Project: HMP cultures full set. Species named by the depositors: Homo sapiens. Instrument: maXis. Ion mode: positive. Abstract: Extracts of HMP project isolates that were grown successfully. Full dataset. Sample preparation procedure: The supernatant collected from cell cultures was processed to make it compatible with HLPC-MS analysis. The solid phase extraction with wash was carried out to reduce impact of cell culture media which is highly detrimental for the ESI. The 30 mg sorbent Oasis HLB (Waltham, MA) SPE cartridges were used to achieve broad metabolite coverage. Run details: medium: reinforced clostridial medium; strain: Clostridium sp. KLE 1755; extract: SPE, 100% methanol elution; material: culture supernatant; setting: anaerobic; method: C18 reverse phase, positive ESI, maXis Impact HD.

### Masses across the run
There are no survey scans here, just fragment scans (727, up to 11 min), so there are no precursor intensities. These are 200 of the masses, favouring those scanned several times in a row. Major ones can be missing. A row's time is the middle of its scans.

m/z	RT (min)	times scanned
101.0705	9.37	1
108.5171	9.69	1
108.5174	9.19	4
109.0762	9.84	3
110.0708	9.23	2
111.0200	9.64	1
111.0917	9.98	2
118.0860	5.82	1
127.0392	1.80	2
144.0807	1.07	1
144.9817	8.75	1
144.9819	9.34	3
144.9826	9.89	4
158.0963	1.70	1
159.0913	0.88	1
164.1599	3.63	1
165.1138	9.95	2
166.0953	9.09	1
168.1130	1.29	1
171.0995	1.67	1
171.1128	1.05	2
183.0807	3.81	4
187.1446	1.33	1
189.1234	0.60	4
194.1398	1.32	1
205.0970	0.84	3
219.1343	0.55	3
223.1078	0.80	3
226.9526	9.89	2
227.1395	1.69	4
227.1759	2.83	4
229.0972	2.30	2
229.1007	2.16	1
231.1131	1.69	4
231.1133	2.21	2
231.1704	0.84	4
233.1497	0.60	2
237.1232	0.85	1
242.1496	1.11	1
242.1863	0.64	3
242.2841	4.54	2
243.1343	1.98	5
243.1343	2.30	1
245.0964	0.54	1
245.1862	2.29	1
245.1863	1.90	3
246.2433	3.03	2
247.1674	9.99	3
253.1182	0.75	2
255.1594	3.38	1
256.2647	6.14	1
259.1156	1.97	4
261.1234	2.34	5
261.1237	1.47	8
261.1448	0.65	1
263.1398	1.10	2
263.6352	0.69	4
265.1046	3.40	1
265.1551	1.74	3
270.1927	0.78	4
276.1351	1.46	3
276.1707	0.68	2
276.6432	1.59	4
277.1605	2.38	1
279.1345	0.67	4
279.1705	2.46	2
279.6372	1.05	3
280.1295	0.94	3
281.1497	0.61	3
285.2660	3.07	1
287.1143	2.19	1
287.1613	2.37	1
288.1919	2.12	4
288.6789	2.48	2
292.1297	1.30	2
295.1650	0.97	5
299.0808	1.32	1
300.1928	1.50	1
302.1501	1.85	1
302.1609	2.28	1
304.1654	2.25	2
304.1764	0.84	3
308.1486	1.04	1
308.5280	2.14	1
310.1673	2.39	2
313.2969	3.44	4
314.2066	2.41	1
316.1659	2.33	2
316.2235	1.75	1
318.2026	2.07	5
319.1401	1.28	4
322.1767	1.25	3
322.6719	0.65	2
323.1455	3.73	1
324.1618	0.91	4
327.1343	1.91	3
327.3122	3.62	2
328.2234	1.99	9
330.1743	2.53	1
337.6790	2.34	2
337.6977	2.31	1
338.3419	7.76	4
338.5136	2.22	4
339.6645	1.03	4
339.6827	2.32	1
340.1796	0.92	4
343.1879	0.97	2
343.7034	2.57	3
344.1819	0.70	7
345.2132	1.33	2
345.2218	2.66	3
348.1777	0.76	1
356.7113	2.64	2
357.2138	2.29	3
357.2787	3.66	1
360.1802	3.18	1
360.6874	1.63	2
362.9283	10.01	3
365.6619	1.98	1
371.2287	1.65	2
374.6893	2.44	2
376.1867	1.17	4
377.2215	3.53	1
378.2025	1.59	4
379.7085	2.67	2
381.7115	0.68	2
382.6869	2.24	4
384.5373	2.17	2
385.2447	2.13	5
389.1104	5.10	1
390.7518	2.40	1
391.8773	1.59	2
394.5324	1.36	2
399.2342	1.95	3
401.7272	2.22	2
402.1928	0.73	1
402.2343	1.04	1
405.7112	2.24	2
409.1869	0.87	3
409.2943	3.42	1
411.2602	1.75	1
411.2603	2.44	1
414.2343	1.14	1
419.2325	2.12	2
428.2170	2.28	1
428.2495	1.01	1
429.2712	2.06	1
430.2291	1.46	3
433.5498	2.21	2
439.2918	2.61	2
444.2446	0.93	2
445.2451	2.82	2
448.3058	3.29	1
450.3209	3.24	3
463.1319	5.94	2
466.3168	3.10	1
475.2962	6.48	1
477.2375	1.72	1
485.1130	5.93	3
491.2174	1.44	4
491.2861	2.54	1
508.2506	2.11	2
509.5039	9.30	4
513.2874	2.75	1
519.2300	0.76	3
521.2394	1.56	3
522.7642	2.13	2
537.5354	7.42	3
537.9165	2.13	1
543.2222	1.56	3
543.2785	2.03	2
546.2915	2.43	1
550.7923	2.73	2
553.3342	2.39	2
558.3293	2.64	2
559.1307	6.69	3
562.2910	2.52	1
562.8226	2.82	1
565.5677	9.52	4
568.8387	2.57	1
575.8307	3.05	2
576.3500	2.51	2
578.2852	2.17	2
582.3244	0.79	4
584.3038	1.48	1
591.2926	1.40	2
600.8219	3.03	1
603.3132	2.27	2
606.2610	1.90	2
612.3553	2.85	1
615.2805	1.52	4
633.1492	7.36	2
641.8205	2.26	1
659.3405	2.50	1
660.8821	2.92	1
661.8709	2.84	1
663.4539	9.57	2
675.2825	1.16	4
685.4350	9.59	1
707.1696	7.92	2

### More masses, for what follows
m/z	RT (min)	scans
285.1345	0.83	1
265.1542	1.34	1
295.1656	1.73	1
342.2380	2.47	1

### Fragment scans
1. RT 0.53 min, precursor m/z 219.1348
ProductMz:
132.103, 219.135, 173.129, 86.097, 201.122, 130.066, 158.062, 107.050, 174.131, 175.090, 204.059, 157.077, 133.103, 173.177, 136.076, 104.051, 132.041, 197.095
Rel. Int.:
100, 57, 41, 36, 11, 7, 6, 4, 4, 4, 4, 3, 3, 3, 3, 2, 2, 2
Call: Tentatively Serylleucine, CC(C)CC(NC(=O)C(N)CO)C(=O)O or a related isomer (C9H18N2O4, [M+H]+). (p = 0.68). Likely class: Carboxylic acids and derivatives.
Assigned peaks:
  86.097 = C5H12N+ (loss of C4H7NO4)
  107.050 = C7H7O+
  132.103 = C6H14NO2+ (loss of C3H5NO2)
  173.129 = C8H17N2O2+ (loss of CH2O2)
  201.122 = C9H17N2O3+ (loss of H2O)
  219.135 = C9H19N2O4+ (precursor)

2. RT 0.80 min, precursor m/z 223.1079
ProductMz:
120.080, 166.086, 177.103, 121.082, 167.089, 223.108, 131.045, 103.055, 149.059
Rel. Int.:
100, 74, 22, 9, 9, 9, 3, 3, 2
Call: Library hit: Glycyl-L-phenylalanine; C11H14N2O3; [M+H]+; NCC(=O)NC(Cc1ccccc1)C(=O)O. Compound class: Carboxylic acids and derivatives.
Assigned peaks:
  103.055 = C8H7+ (loss of C3H8N2O3)
  120.080 = C8H10N+ phenylalanine immonium
  131.045 = C4H7N2O3+ (*C(NC(=O)CN)C(=O)O)
  149.059 = C9H9O2+ (*C(Cc1ccccc1)C(=O)O)
  166.086 = C9H12NO2+ (*NC(Cc1ccccc1)C(=O)O)
  177.103 = C10H13N2O+ (loss of CH2O2)
  223.108 = C11H15N2O3+ (precursor)

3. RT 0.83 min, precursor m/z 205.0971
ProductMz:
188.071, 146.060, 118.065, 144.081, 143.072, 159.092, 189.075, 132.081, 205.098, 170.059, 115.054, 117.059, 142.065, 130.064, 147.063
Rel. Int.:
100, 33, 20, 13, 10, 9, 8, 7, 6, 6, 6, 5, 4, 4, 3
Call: [M+H]+, C11H12N2O2, NC(Cc1c[nH]c2ccccc12)C(=O)O, Tryptophan [level 2]. (Indoles and derivatives).
Assigned peaks:
  115.054 = C9H7+ (loss of C2H6N2O2)
  118.065 = C8H8N+ (*c1c[nH]c2ccccc12)
  130.064 = C9H8N+ indolylmethyl (quinolinium)
  132.081 = C9H10N+ (*Cc1c[nH]c2ccccc12)
  142.065 = C10H8N+ (loss of CH5NO2)
  144.081 = C10H10N+ (loss of CH3NO2)
  146.060 = C9H8NO+ (loss of C2H5NO)
  159.092 = C10H11N2+ tryptophan immonium
  170.059 = C11H8NO+ (loss of H2O + NH3)
  188.071 = C11H10NO2+ (loss of NH3)
  205.098 = C11H13N2O2+ (precursor)

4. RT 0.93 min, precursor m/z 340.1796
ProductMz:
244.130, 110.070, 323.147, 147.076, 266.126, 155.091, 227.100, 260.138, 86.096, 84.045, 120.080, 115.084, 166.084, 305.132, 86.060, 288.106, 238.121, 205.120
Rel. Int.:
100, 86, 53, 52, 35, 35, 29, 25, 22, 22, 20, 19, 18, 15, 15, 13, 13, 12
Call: [M+H]+ of C18H21N5O2; probably Alogliptin, Cn1c(=O)cc(N2CCCC(N)C2)n(Cc2ccccc2C#N)c1=O or a near isomer. A better scan would help confirm this. (p = 0.72).
Assigned peaks:
  84.045 = C4H6NO+
  86.060 = C4H8NO+
  86.096 = C5H12N+
  110.070 = C5H8N3+
  120.080 = C8H10N+
  155.091 = C6H11N4O+ (loss of C12H11NO)
  166.084 = C7H10N4O+•
  205.120 = C11H15N3O+•
  238.121 = C16H16NO+ (loss of C2H6N4O)
  244.130 = C13H16N4O+•
  260.138 = C14H18N3O2+ (loss of C4H4N2)
  266.126 = C16H16N3O+ (loss of C2H6N2O)
  323.147 = C18H19N4O2+ (loss of NH3)
Ranked candidates for C18H21N5O2 [M+H]+:
  Alogliptin, Cn1c(=O)cc(N2CCCC(N)C2)n(Cc2ccccc2C#N)c1=O, p=42%
  none of these, p=58%

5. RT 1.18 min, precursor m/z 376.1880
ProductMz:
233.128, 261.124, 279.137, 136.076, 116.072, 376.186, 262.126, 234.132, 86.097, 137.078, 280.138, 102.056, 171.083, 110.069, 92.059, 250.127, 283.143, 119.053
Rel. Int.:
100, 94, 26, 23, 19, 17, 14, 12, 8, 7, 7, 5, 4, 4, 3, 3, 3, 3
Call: [M+H]+ of C19H25N3O5; probably Pro-Tyr-Pro, O=C(NC(Cc1ccc(O)cc1)C(=O)N1CCCC1C(=O)O)C1CCCN1 or a near isomer. (p = 0.72).
Assigned peaks:
  86.097 = C5H12N+
  136.076 = C8H10NO+
  233.128 = C13H17N2O2+ (loss of C6H9NO3)
  261.124 = C14H17N2O3+ (loss of C5H9NO2)
  279.137 = C17H17N3O+•
  376.186 = C19H26N3O5+ (precursor)

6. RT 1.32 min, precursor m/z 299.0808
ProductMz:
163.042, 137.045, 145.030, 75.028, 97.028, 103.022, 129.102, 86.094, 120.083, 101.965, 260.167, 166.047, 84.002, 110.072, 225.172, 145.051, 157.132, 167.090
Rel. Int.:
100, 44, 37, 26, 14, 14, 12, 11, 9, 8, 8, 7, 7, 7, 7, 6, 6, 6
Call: [M+H]+ of C11H14N4O4S; best candidate, uncertain: 5'-Methylthioinosine, CSCC1OC(n2cnc3c(=O)[nH]cnc32)C(O)C1O. (p = 0.66). Likely class: 5'-deoxyribonucleosides.
Assigned peaks:
  97.028 = C5H5O2+
  101.965 = C2NO2S+ (loss of C9H15N3O2)
  103.022 = C4H7OS+ (loss of C7H8N4O3)
  110.072 = C5H8N3+ (loss of C6H7NO4S)
  137.045 = C5H5N4O+ (loss of C6H10O3S)
  145.051 = C7H5N4+ (loss of C4H10O4S)
  163.042 = C6H11O3S+ (loss of C5H4N4O)
Ranked candidates for C11H14N4O4S [M+H]+:
  5'-Methylthioinosine, CSCC1OC(n2cnc3c(=O)[nH]cnc32)C(O)C1O, p=66%
  CSC1OC(Cn2cnc3c(=O)[nH]cnc32)C(O)C1O, p=3%
  none of these, p=31%

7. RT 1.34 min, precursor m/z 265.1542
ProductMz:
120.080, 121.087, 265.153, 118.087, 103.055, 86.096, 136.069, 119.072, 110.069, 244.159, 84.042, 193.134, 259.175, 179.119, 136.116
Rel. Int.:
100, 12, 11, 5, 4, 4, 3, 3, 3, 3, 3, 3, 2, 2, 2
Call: [M+H]+ of C14H20N2O3; probably Phenylalanylvaline, CC(C)C(NC(=O)C(N)Cc1ccccc1)C(=O)O or a near isomer. (p = 0.89). Likely class: Carboxylic acids and derivatives.
Assigned peaks:
  86.096 = C5H12N+ (loss of C9H9NO3)
  103.055 = C8H7+ (loss of C6H14N2O3)
  118.087 = C5H12NO2+ (loss of C9H9NO)
  120.080 = C8H10N+ (loss of C6H11NO3)
  265.153 = C14H21N2O3+ (precursor)

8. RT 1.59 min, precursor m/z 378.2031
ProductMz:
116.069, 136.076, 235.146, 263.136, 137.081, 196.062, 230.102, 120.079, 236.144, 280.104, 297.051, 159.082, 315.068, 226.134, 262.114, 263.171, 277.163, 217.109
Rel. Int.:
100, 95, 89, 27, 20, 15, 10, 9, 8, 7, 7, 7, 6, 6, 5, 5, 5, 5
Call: [M+H]+ of C19H27N3O5; probably Tyr-Val-Pro, CC(C)C(NC(=O)C(N)Cc1ccc(O)cc1)C(=O)N1CCCC1C(=O)O or a near isomer. (p = 0.74). Likely class: Carboxylic acids and derivatives.
Assigned peaks:
  116.069 = C5H10NO2+
  136.076 = C8H10NO+
  196.062 = C12H8N2O+•
  226.134 = C14H16N3+ (loss of C5H12O5)
  230.102 = C10H16NO5+ (loss of C9H12N2)
  235.146 = C18H19+
  236.144 = C17H18N+

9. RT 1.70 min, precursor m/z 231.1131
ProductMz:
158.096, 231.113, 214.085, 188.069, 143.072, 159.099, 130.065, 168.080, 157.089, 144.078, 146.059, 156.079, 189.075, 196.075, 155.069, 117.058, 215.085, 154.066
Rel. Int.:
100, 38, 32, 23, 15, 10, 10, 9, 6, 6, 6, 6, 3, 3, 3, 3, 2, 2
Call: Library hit: Tetrahydroharman-3-carboxylic acid; C13H14N2O2; [M+H]+; C1(C)NC(C(=O)O)Cc2c1[nH]c1ccccc21. Class: Alkaloids and derivatives > Harmala alkaloids.
Assigned peaks:
  130.065 = C9H8N+ indolylmethyl (quinolinium)
  143.072 = C10H9N+•
  146.059 = C9H8NO+ (loss of C4H7NO)
  154.066 = C11H8N+ (loss of C2H7NO2)
  158.096 = C11H12N+ (loss of C2H3NO2)
  168.080 = C12H10N+ (loss of CH5NO2)
  188.069 = C11H10NO2+ (loss of C2H5N)
  196.075 = C13H10NO+ (loss of H2O + NH3)
  214.085 = C13H12NO2+ (loss of NH3)
  231.113 = C13H15N2O2+ (precursor)

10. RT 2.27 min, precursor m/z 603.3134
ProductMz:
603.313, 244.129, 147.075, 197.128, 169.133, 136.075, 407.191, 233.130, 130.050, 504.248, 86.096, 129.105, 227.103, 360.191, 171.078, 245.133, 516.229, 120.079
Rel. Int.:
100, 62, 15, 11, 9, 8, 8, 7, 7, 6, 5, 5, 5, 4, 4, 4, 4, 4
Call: [M+H]+ of C29H42N6O8; probably CC(C)C(N)C(=O)N1CCCC1C(=O)NC(Cc1ccc(O)cc1)C(=O)N1CCCC1C(=O)NC(CCC(N)=O)C(=O)O or a near isomer. (p = 0.74). Likely class: Polypeptides.
Assigned peaks:
  86.096 = C5H12N+
  120.079 = C8H10N+
  130.050 = C5H8NO3+
  136.075 = C8H10NO+
  169.133 = C9H17N2O+
  197.128 = C10H17N2O2+
  244.129 = C10H18N3O4+
  360.191 = C19H26N3O4+
  407.191 = C19H27N4O6+ (loss of C10H16N2O2)

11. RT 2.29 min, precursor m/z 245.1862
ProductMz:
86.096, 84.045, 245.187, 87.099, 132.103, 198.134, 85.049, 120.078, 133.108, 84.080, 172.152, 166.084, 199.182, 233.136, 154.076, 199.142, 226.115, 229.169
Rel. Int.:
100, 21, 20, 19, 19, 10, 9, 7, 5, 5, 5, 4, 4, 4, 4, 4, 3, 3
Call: [M+H]+ of C12H24N2O3; probably Leucylleucine, CC(C)CC(N)C(=O)NC(CC(C)C)C(=O)O or a near isomer. (p = 0.77). Likely class: Carboxylic acids and derivatives.
Assigned peaks:
  84.045 = C4H6NO+ (loss of C8H19NO2)
  84.080 = C5H10N+ (loss of C7H15NO3)
  86.096 = C5H12N+ (loss of C7H13NO3)
  245.187 = C12H25N2O3+ (precursor)
Ranked candidates for C12H24N2O3 [M+H]+:
  Leucylleucine, CC(C)CC(N)C(=O)NC(CC(C)C)C(=O)O, p=22%
  H-Leu-Ile-OH, CCC(C)C(NC(=O)C(N)CC(C)C)C(=O)O, p=11%
  H-Ile-Leu-OH, CCC(C)C(N)C(=O)NC(CC(C)C)C(=O)O, p=6%
  Isoleucylisoleucine, CCC(C)C(N)C(=O)NC(C(=O)O)C(C)CC, p=3%
  none of these, p=58%

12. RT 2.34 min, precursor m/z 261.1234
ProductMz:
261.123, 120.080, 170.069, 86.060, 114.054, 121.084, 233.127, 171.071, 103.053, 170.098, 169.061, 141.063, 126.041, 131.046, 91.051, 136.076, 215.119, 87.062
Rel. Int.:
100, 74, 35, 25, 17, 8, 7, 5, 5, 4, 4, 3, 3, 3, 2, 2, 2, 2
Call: [M+H]+ of C14H16N2O3. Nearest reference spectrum cyclo(Phe-4-Hyp), O=C1NC(Cc2ccccc2)C(=O)N2CC(O)CC12; the fit is partial, so an isomer is as likely. Belongs to Carboxylic acids and derivatives.
Assigned peaks:
  103.053 = C8H7+ (loss of C6H10N2O3)
  114.054 = C5H8NO2+ (loss of C9H9NO)
  120.080 = C8H10N+ (loss of C6H7NO3)
  170.069 = C7H10N2O3+•
  233.127 = C13H17N2O2+ (loss of CO)
  261.123 = C14H17N2O3+ (precursor)

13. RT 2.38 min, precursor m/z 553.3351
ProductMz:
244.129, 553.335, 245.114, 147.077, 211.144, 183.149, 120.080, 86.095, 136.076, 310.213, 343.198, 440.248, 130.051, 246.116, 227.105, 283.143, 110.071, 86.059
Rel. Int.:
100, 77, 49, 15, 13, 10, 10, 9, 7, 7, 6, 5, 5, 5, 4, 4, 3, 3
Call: Tentatively CC(C)CC(N)C(=O)N1CCCC1C(=O)NC(C(=O)N1CCCC1C(=O)NC(CCC(N)=O)C(=O)O)C(C)C or a related isomer (C26H44N6O7, [M+H]+). (p = 0.58).
Assigned peaks:
  86.095 = C5H12N+
  120.080 = C8H10N+
  136.076 = C8H10NO+
  147.077 = C5H11N2O3+
  183.149 = C10H19N2O+
  211.144 = C11H19N2O2+
  244.129 = C10H18N3O4+
  310.213 = C16H28N3O3+
  440.248 = C20H34N5O6+ (loss of C6H11NO)
  553.335 = C26H45N6O7+ (precursor)

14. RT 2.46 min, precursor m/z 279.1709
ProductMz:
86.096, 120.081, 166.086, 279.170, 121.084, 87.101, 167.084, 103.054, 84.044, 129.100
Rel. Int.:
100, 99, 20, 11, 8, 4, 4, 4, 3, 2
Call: Putatively H-Leu-Phe-OH (C15H22N2O3, [M+H]+): CC(C)CC(N)C(=O)NC(Cc1ccccc1)C(=O)O Stereochemistry is not determined. Belongs to Carboxylic acids and derivatives.
Assigned peaks:
  86.096 = C5H12N+ (loss of C10H11NO3)
  103.054 = C8H7+ (loss of C7H16N2O3)
  120.081 = C8H10N+ (loss of C7H13NO3)
  166.086 = C9H12NO2+ (loss of C6H11NO)
  279.170 = C15H23N2O3+ (precursor)

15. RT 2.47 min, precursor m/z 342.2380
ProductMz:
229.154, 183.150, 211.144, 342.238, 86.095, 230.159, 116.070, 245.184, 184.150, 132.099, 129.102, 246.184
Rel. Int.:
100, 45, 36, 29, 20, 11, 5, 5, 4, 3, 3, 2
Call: Tentative: diprotin A (C17H31N3O4, [M+H]+), C(C)(CC)C(NC(=O)C1CCCN1C(=O)C(N)C(C)CC)C(=O)O, or a close isomer. Class: Organic acids and derivatives / Carboxylic acids and derivatives.
Assigned peaks:
  86.095 = C5H12N+
  183.150 = C10H19N2O+ (loss of C7H13NO3)
  211.144 = C11H19N2O2+ (loss of C6H13NO2)
  229.154 = C11H21N2O3+ (loss of C6H11NO)
  342.238 = C17H32N3O4+ (precursor)

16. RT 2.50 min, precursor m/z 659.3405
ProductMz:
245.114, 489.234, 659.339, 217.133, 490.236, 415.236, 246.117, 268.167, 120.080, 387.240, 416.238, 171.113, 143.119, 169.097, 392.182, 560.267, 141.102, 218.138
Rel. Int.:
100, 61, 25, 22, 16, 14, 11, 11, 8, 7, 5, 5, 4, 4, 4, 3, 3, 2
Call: [M+H]+ of C32H46N6O9; probably CC(NC(=O)C(N)C(C)C)C(=O)N1CCCC1C(=O)NC(Cc1ccccc1)C(=O)N1CCCC1C(=O)NC(CCC(=O)O)C(=O)O or a near isomer. (p = 0.79). Likely class: Carboxylic acids and derivatives.
Assigned peaks:
  120.080 = C8H10N+
  143.119 = C7H15N2O+
  171.113 = C8H15N2O2+
  217.133 = C13H17N2O+
  659.339 = C32H47N6O9+ (precursor)

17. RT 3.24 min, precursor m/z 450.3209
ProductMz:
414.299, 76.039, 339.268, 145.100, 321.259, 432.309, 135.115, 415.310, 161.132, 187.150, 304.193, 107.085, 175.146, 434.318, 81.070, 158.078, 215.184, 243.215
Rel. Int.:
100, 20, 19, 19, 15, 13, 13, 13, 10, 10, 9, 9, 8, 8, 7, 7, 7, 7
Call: Glycoursodeoxycholic acid, CC(CCC(=O)NCC(=O)O)C1CCC2C3C(O)CC4CC(O)CCC4(C)C3CCC12C or a close isomer (C26H43NO5, [M+H]+). (p = 0.93). Likely class: Steroids and steroid derivatives.
Assigned peaks:
  76.039 = C2H6NO2+
  81.070 = C6H9+
  107.085 = C8H11+
  145.100 = C11H13+
  161.132 = C12H17+
  321.259 = C24H33+
  339.268 = C24H35O+
  414.299 = C26H40NO3+ (loss of 2 H2O)
  415.310 = C26H41NO3+•
  432.309 = C26H42NO4+ (loss of H2O)

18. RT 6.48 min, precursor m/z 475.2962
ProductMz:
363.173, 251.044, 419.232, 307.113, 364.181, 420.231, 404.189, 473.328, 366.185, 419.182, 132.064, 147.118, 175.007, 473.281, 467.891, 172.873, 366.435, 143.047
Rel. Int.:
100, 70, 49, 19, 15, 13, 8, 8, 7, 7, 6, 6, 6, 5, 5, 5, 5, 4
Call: [M+H]+ of C28H43O4P; best candidate, uncertain: bis(2,4-ditert-butylphenyl) hydrogen phosphate, CC(C)(C)c1ccc(OP(=O)(O)Oc2ccc(C(C)(C)C)cc2C(C)(C)C)c(C(C)(C)C)c1. (p = 0.67). Likely class: Organic phosphoric acids and derivatives.
Assigned peaks:
  143.047 = C3H12O4P+
  251.044 = C12H12O4P+
  363.173 = C20H28O4P+ (loss of C8H16)
  364.181 = C20H29O4P+•
  419.232 = C24H36O4P+ (loss of C4H8)
Ranked candidates for C28H43O4P [M+H]+:
  bis(2,4-ditert-butylphenyl) hydrogen phosphate, CC(C)(C)c1ccc(OP(=O)(O)Oc2ccc(C(C)(C)C)cc2C(C)(C)C)c(C(C)(C)C)c1, p=67%
  none of these, p=33%

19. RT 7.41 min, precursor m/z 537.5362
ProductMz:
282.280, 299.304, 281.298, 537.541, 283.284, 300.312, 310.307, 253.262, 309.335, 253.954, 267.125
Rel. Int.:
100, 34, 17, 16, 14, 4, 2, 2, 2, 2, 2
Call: Tentatively N-[2-(hexadecanoylamino)ethyl]hexadecanamide, CCCCCCCCCCCCCCCC(=O)NCCNC(=O)CCCCCCCCCCCCCCC or a related isomer (C34H68N2O2, [M+H]+). (p = 0.67). Likely class: Fatty Acyls.
Assigned peaks:
  282.280 = C18H36NO+
  299.304 = C18H39N2O+

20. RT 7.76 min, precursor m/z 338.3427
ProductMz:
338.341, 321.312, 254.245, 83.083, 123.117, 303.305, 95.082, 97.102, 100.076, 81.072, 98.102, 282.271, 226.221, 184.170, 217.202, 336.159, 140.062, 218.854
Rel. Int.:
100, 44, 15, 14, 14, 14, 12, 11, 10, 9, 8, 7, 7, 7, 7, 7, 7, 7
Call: Probably FA 22:1 amide, C22H43NO, as [M+H]+.

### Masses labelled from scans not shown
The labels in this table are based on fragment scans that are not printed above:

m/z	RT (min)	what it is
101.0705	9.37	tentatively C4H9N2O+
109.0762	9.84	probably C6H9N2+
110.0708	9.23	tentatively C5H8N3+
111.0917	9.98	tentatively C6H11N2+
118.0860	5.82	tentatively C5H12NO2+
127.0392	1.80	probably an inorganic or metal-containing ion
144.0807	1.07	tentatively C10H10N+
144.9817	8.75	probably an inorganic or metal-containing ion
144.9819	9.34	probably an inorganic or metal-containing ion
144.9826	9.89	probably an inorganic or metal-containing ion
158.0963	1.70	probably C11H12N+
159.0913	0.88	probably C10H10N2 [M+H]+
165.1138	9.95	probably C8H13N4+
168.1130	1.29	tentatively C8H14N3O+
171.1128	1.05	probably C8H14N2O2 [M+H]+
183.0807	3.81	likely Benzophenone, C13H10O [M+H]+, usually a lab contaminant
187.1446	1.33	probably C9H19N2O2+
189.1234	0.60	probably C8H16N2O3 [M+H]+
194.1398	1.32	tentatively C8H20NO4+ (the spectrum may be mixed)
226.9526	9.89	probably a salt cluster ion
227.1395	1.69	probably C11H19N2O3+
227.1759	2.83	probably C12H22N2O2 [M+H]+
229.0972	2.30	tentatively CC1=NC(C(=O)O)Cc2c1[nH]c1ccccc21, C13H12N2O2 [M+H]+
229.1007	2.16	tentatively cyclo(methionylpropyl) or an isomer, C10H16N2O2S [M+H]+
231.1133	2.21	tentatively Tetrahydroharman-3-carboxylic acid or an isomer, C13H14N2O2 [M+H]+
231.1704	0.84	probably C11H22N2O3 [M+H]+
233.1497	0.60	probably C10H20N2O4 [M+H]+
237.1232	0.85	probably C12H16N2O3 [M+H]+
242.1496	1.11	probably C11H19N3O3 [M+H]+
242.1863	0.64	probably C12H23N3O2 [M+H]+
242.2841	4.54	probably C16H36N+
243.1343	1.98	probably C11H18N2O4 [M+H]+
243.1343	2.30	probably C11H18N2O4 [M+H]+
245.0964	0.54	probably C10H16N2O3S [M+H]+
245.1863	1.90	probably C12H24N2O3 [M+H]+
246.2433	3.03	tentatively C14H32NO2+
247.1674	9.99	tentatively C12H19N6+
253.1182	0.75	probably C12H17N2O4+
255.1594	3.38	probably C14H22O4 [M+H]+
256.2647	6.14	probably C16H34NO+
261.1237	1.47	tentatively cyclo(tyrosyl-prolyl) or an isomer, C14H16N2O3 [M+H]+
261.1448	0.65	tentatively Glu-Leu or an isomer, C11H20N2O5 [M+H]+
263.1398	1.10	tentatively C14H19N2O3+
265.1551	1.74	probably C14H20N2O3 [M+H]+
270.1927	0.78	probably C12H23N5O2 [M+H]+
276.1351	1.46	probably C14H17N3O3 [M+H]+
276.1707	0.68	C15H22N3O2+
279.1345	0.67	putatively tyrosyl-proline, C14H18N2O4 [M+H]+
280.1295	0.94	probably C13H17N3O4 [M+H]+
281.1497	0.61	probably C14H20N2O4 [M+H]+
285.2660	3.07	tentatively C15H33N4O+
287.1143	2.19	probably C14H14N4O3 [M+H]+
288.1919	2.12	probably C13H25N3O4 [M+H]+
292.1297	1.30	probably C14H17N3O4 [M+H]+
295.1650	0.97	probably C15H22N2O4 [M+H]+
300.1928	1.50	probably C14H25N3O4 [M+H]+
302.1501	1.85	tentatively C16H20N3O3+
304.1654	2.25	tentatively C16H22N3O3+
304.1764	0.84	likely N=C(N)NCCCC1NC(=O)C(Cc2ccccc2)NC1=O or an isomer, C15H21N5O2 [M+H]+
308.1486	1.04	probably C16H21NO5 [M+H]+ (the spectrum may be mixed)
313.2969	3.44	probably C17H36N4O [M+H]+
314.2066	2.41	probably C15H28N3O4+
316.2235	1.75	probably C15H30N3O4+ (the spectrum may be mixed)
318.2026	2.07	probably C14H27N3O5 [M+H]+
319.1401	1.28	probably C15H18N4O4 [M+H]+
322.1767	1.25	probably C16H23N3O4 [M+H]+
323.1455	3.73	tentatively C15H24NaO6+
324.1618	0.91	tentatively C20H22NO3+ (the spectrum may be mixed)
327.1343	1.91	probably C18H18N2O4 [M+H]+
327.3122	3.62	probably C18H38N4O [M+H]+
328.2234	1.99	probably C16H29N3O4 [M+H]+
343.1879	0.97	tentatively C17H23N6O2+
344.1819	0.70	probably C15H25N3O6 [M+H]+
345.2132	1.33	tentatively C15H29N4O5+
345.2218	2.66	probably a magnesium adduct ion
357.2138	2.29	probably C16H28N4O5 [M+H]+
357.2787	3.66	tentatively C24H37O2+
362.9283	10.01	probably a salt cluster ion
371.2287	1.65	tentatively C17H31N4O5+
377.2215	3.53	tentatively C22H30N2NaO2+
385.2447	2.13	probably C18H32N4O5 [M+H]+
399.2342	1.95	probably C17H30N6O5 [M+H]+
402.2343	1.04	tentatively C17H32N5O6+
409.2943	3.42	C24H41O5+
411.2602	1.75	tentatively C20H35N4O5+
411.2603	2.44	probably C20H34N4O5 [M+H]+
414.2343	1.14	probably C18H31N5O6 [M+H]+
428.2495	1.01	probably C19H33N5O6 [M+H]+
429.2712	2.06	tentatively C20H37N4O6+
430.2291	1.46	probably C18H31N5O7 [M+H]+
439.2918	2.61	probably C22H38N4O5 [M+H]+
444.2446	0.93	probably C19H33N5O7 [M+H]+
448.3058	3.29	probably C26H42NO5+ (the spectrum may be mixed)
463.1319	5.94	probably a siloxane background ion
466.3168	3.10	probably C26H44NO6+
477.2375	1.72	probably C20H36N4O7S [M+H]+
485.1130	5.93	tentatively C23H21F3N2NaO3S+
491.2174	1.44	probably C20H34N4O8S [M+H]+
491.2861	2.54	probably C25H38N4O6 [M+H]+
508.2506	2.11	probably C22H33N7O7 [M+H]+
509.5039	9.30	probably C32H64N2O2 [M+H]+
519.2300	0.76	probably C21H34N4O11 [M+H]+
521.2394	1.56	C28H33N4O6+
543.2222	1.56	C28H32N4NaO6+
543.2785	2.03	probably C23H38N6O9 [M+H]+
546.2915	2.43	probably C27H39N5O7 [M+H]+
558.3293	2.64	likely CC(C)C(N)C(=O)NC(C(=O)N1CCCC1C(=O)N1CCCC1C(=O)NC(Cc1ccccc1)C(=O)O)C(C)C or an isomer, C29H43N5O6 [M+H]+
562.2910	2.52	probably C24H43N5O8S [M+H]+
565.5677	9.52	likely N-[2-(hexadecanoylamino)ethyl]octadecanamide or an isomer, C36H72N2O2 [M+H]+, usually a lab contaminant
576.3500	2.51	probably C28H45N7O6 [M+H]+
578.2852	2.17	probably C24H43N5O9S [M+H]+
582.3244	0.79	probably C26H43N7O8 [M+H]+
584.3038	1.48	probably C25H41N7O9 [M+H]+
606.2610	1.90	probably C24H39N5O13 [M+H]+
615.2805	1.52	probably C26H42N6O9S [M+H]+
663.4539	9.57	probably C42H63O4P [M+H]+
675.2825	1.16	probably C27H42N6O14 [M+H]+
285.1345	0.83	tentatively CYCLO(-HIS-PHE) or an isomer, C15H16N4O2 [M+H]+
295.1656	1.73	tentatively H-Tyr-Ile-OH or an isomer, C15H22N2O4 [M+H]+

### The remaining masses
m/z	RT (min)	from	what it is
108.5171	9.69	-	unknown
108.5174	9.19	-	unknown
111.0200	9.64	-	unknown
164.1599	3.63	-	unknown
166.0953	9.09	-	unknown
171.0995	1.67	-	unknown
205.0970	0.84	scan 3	putatively Tryptophan, C11H12N2O2 [M+H]+
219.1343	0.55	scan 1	tentatively Serylleucine or an isomer, C9H18N2O4 [M+H]+
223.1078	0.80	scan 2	putatively Glycyl-L-phenylalanine, C11H14N2O3 [M+H]+
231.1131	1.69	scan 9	putatively Tetrahydroharman-3-carboxylic acid, C13H14N2O2 [M+H]+
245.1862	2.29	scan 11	likely Leucylleucine or an isomer, C12H24N2O3 [M+H]+
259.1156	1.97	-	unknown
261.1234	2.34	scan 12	tentatively cyclo(Phe-4-Hyp) or an isomer, C14H16N2O3 [M+H]+
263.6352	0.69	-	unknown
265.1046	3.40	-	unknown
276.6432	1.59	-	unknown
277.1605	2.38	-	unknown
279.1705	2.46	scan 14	putatively H-Leu-Phe-OH or an isomer, C15H22N2O3 [M+H]+
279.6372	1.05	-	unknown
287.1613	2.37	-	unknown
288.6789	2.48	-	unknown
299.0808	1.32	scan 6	tentatively 5'-Methylthioinosine, C11H14N4O4S [M+H]+
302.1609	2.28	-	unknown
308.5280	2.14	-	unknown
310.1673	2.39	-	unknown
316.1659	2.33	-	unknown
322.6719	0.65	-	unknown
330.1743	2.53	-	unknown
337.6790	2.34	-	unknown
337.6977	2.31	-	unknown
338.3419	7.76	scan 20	likely FA 22:1 amide, C22H43NO [M+H]+, usually a lab contaminant
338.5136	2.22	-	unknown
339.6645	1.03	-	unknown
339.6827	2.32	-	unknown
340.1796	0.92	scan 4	likely Alogliptin or an isomer, C18H21N5O2 [M+H]+
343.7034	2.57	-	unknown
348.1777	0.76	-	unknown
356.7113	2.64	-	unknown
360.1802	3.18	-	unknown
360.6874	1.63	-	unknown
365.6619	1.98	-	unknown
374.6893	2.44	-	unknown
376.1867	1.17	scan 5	likely Pro-Tyr-Pro or an isomer, C19H25N3O5 [M+H]+
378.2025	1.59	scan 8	likely Tyr-Val-Pro or an isomer, C19H27N3O5 [M+H]+
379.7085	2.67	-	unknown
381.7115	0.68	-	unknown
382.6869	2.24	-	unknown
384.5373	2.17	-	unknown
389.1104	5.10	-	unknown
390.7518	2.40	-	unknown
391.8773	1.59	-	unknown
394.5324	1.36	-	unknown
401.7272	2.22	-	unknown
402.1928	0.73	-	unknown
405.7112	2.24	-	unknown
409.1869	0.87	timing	probably [2M+H]+ of the molecule that gives 205.0970 (putatively Tryptophan)
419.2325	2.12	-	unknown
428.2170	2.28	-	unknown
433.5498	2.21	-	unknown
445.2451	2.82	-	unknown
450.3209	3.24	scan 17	Glycoursodeoxycholic acid or an isomer, C26H43NO5 [M+H]+
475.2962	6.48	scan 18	tentatively bis(2,4-ditert-butylphenyl) hydrogen phosphate, C28H43O4P [M+H]+, usually a lab contaminant
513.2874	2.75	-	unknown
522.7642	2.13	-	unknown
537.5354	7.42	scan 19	tentatively N-[2-(hexadecanoylamino)ethyl]hexadecanamide or an isomer, C34H68N2O2 [M+H]+, usually a lab contaminant
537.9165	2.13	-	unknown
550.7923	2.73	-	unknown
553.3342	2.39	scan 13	tentatively CC(C)CC(N)C(=O)N1CCCC1C(=O)NC(C(=O)N1CCCC1C(=O)NC(CCC(N)=O)C(=O)O)C(C)C or an isomer, C26H44N6O7 [M+H]+
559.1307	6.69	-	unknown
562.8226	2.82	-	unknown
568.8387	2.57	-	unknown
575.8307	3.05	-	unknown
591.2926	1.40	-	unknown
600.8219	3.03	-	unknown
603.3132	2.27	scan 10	likely CC(C)C(N)C(=O)N1CCCC1C(=O)NC(Cc1ccc(O)cc1)C(=O)N1CCCC1C(=O)NC(CCC(N)=O)C(=O)O or an isomer, C29H42N6O8 [M+H]+
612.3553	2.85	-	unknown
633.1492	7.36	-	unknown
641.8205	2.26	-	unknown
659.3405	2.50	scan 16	likely CC(NC(=O)C(N)C(C)C)C(=O)N1CCCC1C(=O)NC(Cc1ccccc1)C(=O)N1CCCC1C(=O)NC(CCC(=O)O)C(=O)O or an isomer, C32H46N6O9 [M+H]+
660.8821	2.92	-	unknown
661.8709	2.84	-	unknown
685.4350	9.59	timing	probably [M+Na]+ of the molecule that gives 663.4539 (C42H63O4P)
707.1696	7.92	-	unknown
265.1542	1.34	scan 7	likely Phenylalanylvaline or an isomer, C14H20N2O3 [M+H]+
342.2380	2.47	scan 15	tentatively diprotin A or an isomer, C17H31N3O4 [M+H]+

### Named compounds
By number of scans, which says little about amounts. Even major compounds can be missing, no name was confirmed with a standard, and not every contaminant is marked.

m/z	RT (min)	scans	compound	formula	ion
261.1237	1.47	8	tentatively cyclo(tyrosyl-prolyl) or an isomer	C14H16N2O3	[M+H]+
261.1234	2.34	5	tentatively cyclo(Phe-4-Hyp) or an isomer	C14H16N2O3	[M+H]+
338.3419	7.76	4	likely FA 22:1 amide, usually a lab contaminant	C22H43NO	[M+H]+
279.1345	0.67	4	putatively tyrosyl-proline	C14H18N2O4	[M+H]+
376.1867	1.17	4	likely Pro-Tyr-Pro or an isomer	C19H25N3O5	[M+H]+
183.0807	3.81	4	likely Benzophenone, usually a lab contaminant	C13H10O	[M+H]+
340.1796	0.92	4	likely Alogliptin or an isomer	C18H21N5O2	[M+H]+
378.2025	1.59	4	likely Tyr-Val-Pro or an isomer	C19H27N3O5	[M+H]+
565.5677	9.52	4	likely N-[2-(hexadecanoylamino)ethyl]octadecanamide or an isomer, usually a lab contaminant	C36H72N2O2	[M+H]+
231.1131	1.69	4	putatively Tetrahydroharman-3-carboxylic acid	C13H14N2O2	[M+H]+
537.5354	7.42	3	tentatively N-[2-(hexadecanoylamino)ethyl]hexadecanamide or an isomer, usually a lab contaminant	C34H68N2O2	[M+H]+
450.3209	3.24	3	Glycoursodeoxycholic acid or an isomer	C26H43NO5	[M+H]+
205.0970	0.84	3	putatively Tryptophan	C11H12N2O2	[M+H]+
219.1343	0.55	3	tentatively Serylleucine or an isomer	C9H18N2O4	[M+H]+
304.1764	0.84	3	likely N=C(N)NCCCC1NC(=O)C(Cc2ccccc2)NC1=O or an isomer	C15H21N5O2	[M+H]+
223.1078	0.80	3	putatively Glycyl-L-phenylalanine	C11H14N2O3	[M+H]+
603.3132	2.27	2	likely CC(C)C(N)C(=O)N1CCCC1C(=O)NC(Cc1ccc(O)cc1)C(=O)N1CCCC1C(=O)NC(CCC(N)=O)C(=O)O or an isomer	C29H42N6O8	[M+H]+
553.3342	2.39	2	tentatively CC(C)CC(N)C(=O)N1CCCC1C(=O)NC(C(=O)N1CCCC1C(=O)NC(CCC(N)=O)C(=O)O)C(C)C or an isomer	C26H44N6O7	[M+H]+
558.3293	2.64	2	likely CC(C)C(N)C(=O)NC(C(=O)N1CCCC1C(=O)N1CCCC1C(=O)NC(Cc1ccccc1)C(=O)O)C(C)C or an isomer	C29H43N5O6	[M+H]+
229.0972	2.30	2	tentatively CC1=NC(C(=O)O)Cc2c1[nH]c1ccccc21	C13H12N2O2	[M+H]+
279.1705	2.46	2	putatively H-Leu-Phe-OH or an isomer	C15H22N2O3	[M+H]+
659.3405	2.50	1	likely CC(NC(=O)C(N)C(C)C)C(=O)N1CCCC1C(=O)NC(Cc1ccccc1)C(=O)N1CCCC1C(=O)NC(CCC(=O)O)C(=O)O or an isomer	C32H46N6O9	[M+H]+
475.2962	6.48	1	tentatively bis(2,4-ditert-butylphenyl) hydrogen phosphate, usually a lab contaminant	C28H43O4P	[M+H]+
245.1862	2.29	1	likely Leucylleucine or an isomer	C12H24N2O3	[M+H]+
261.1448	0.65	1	tentatively Glu-Leu or an isomer	C11H20N2O5	[M+H]+
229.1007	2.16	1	tentatively cyclo(methionylpropyl) or an isomer	C10H16N2O2S	[M+H]+
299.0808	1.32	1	tentatively 5'-Methylthioinosine	C11H14N4O4S	[M+H]+
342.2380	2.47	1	tentatively diprotin A or an isomer	C17H31N3O4	[M+H]+
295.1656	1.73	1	tentatively H-Tyr-Ile-OH or an isomer	C15H22N2O4	[M+H]+
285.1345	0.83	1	tentatively CYCLO(-HIS-PHE) or an isomer	C15H16N4O2	[M+H]+
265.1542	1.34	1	likely Phenylalanylvaline or an isomer	C14H20N2O3	[M+H]+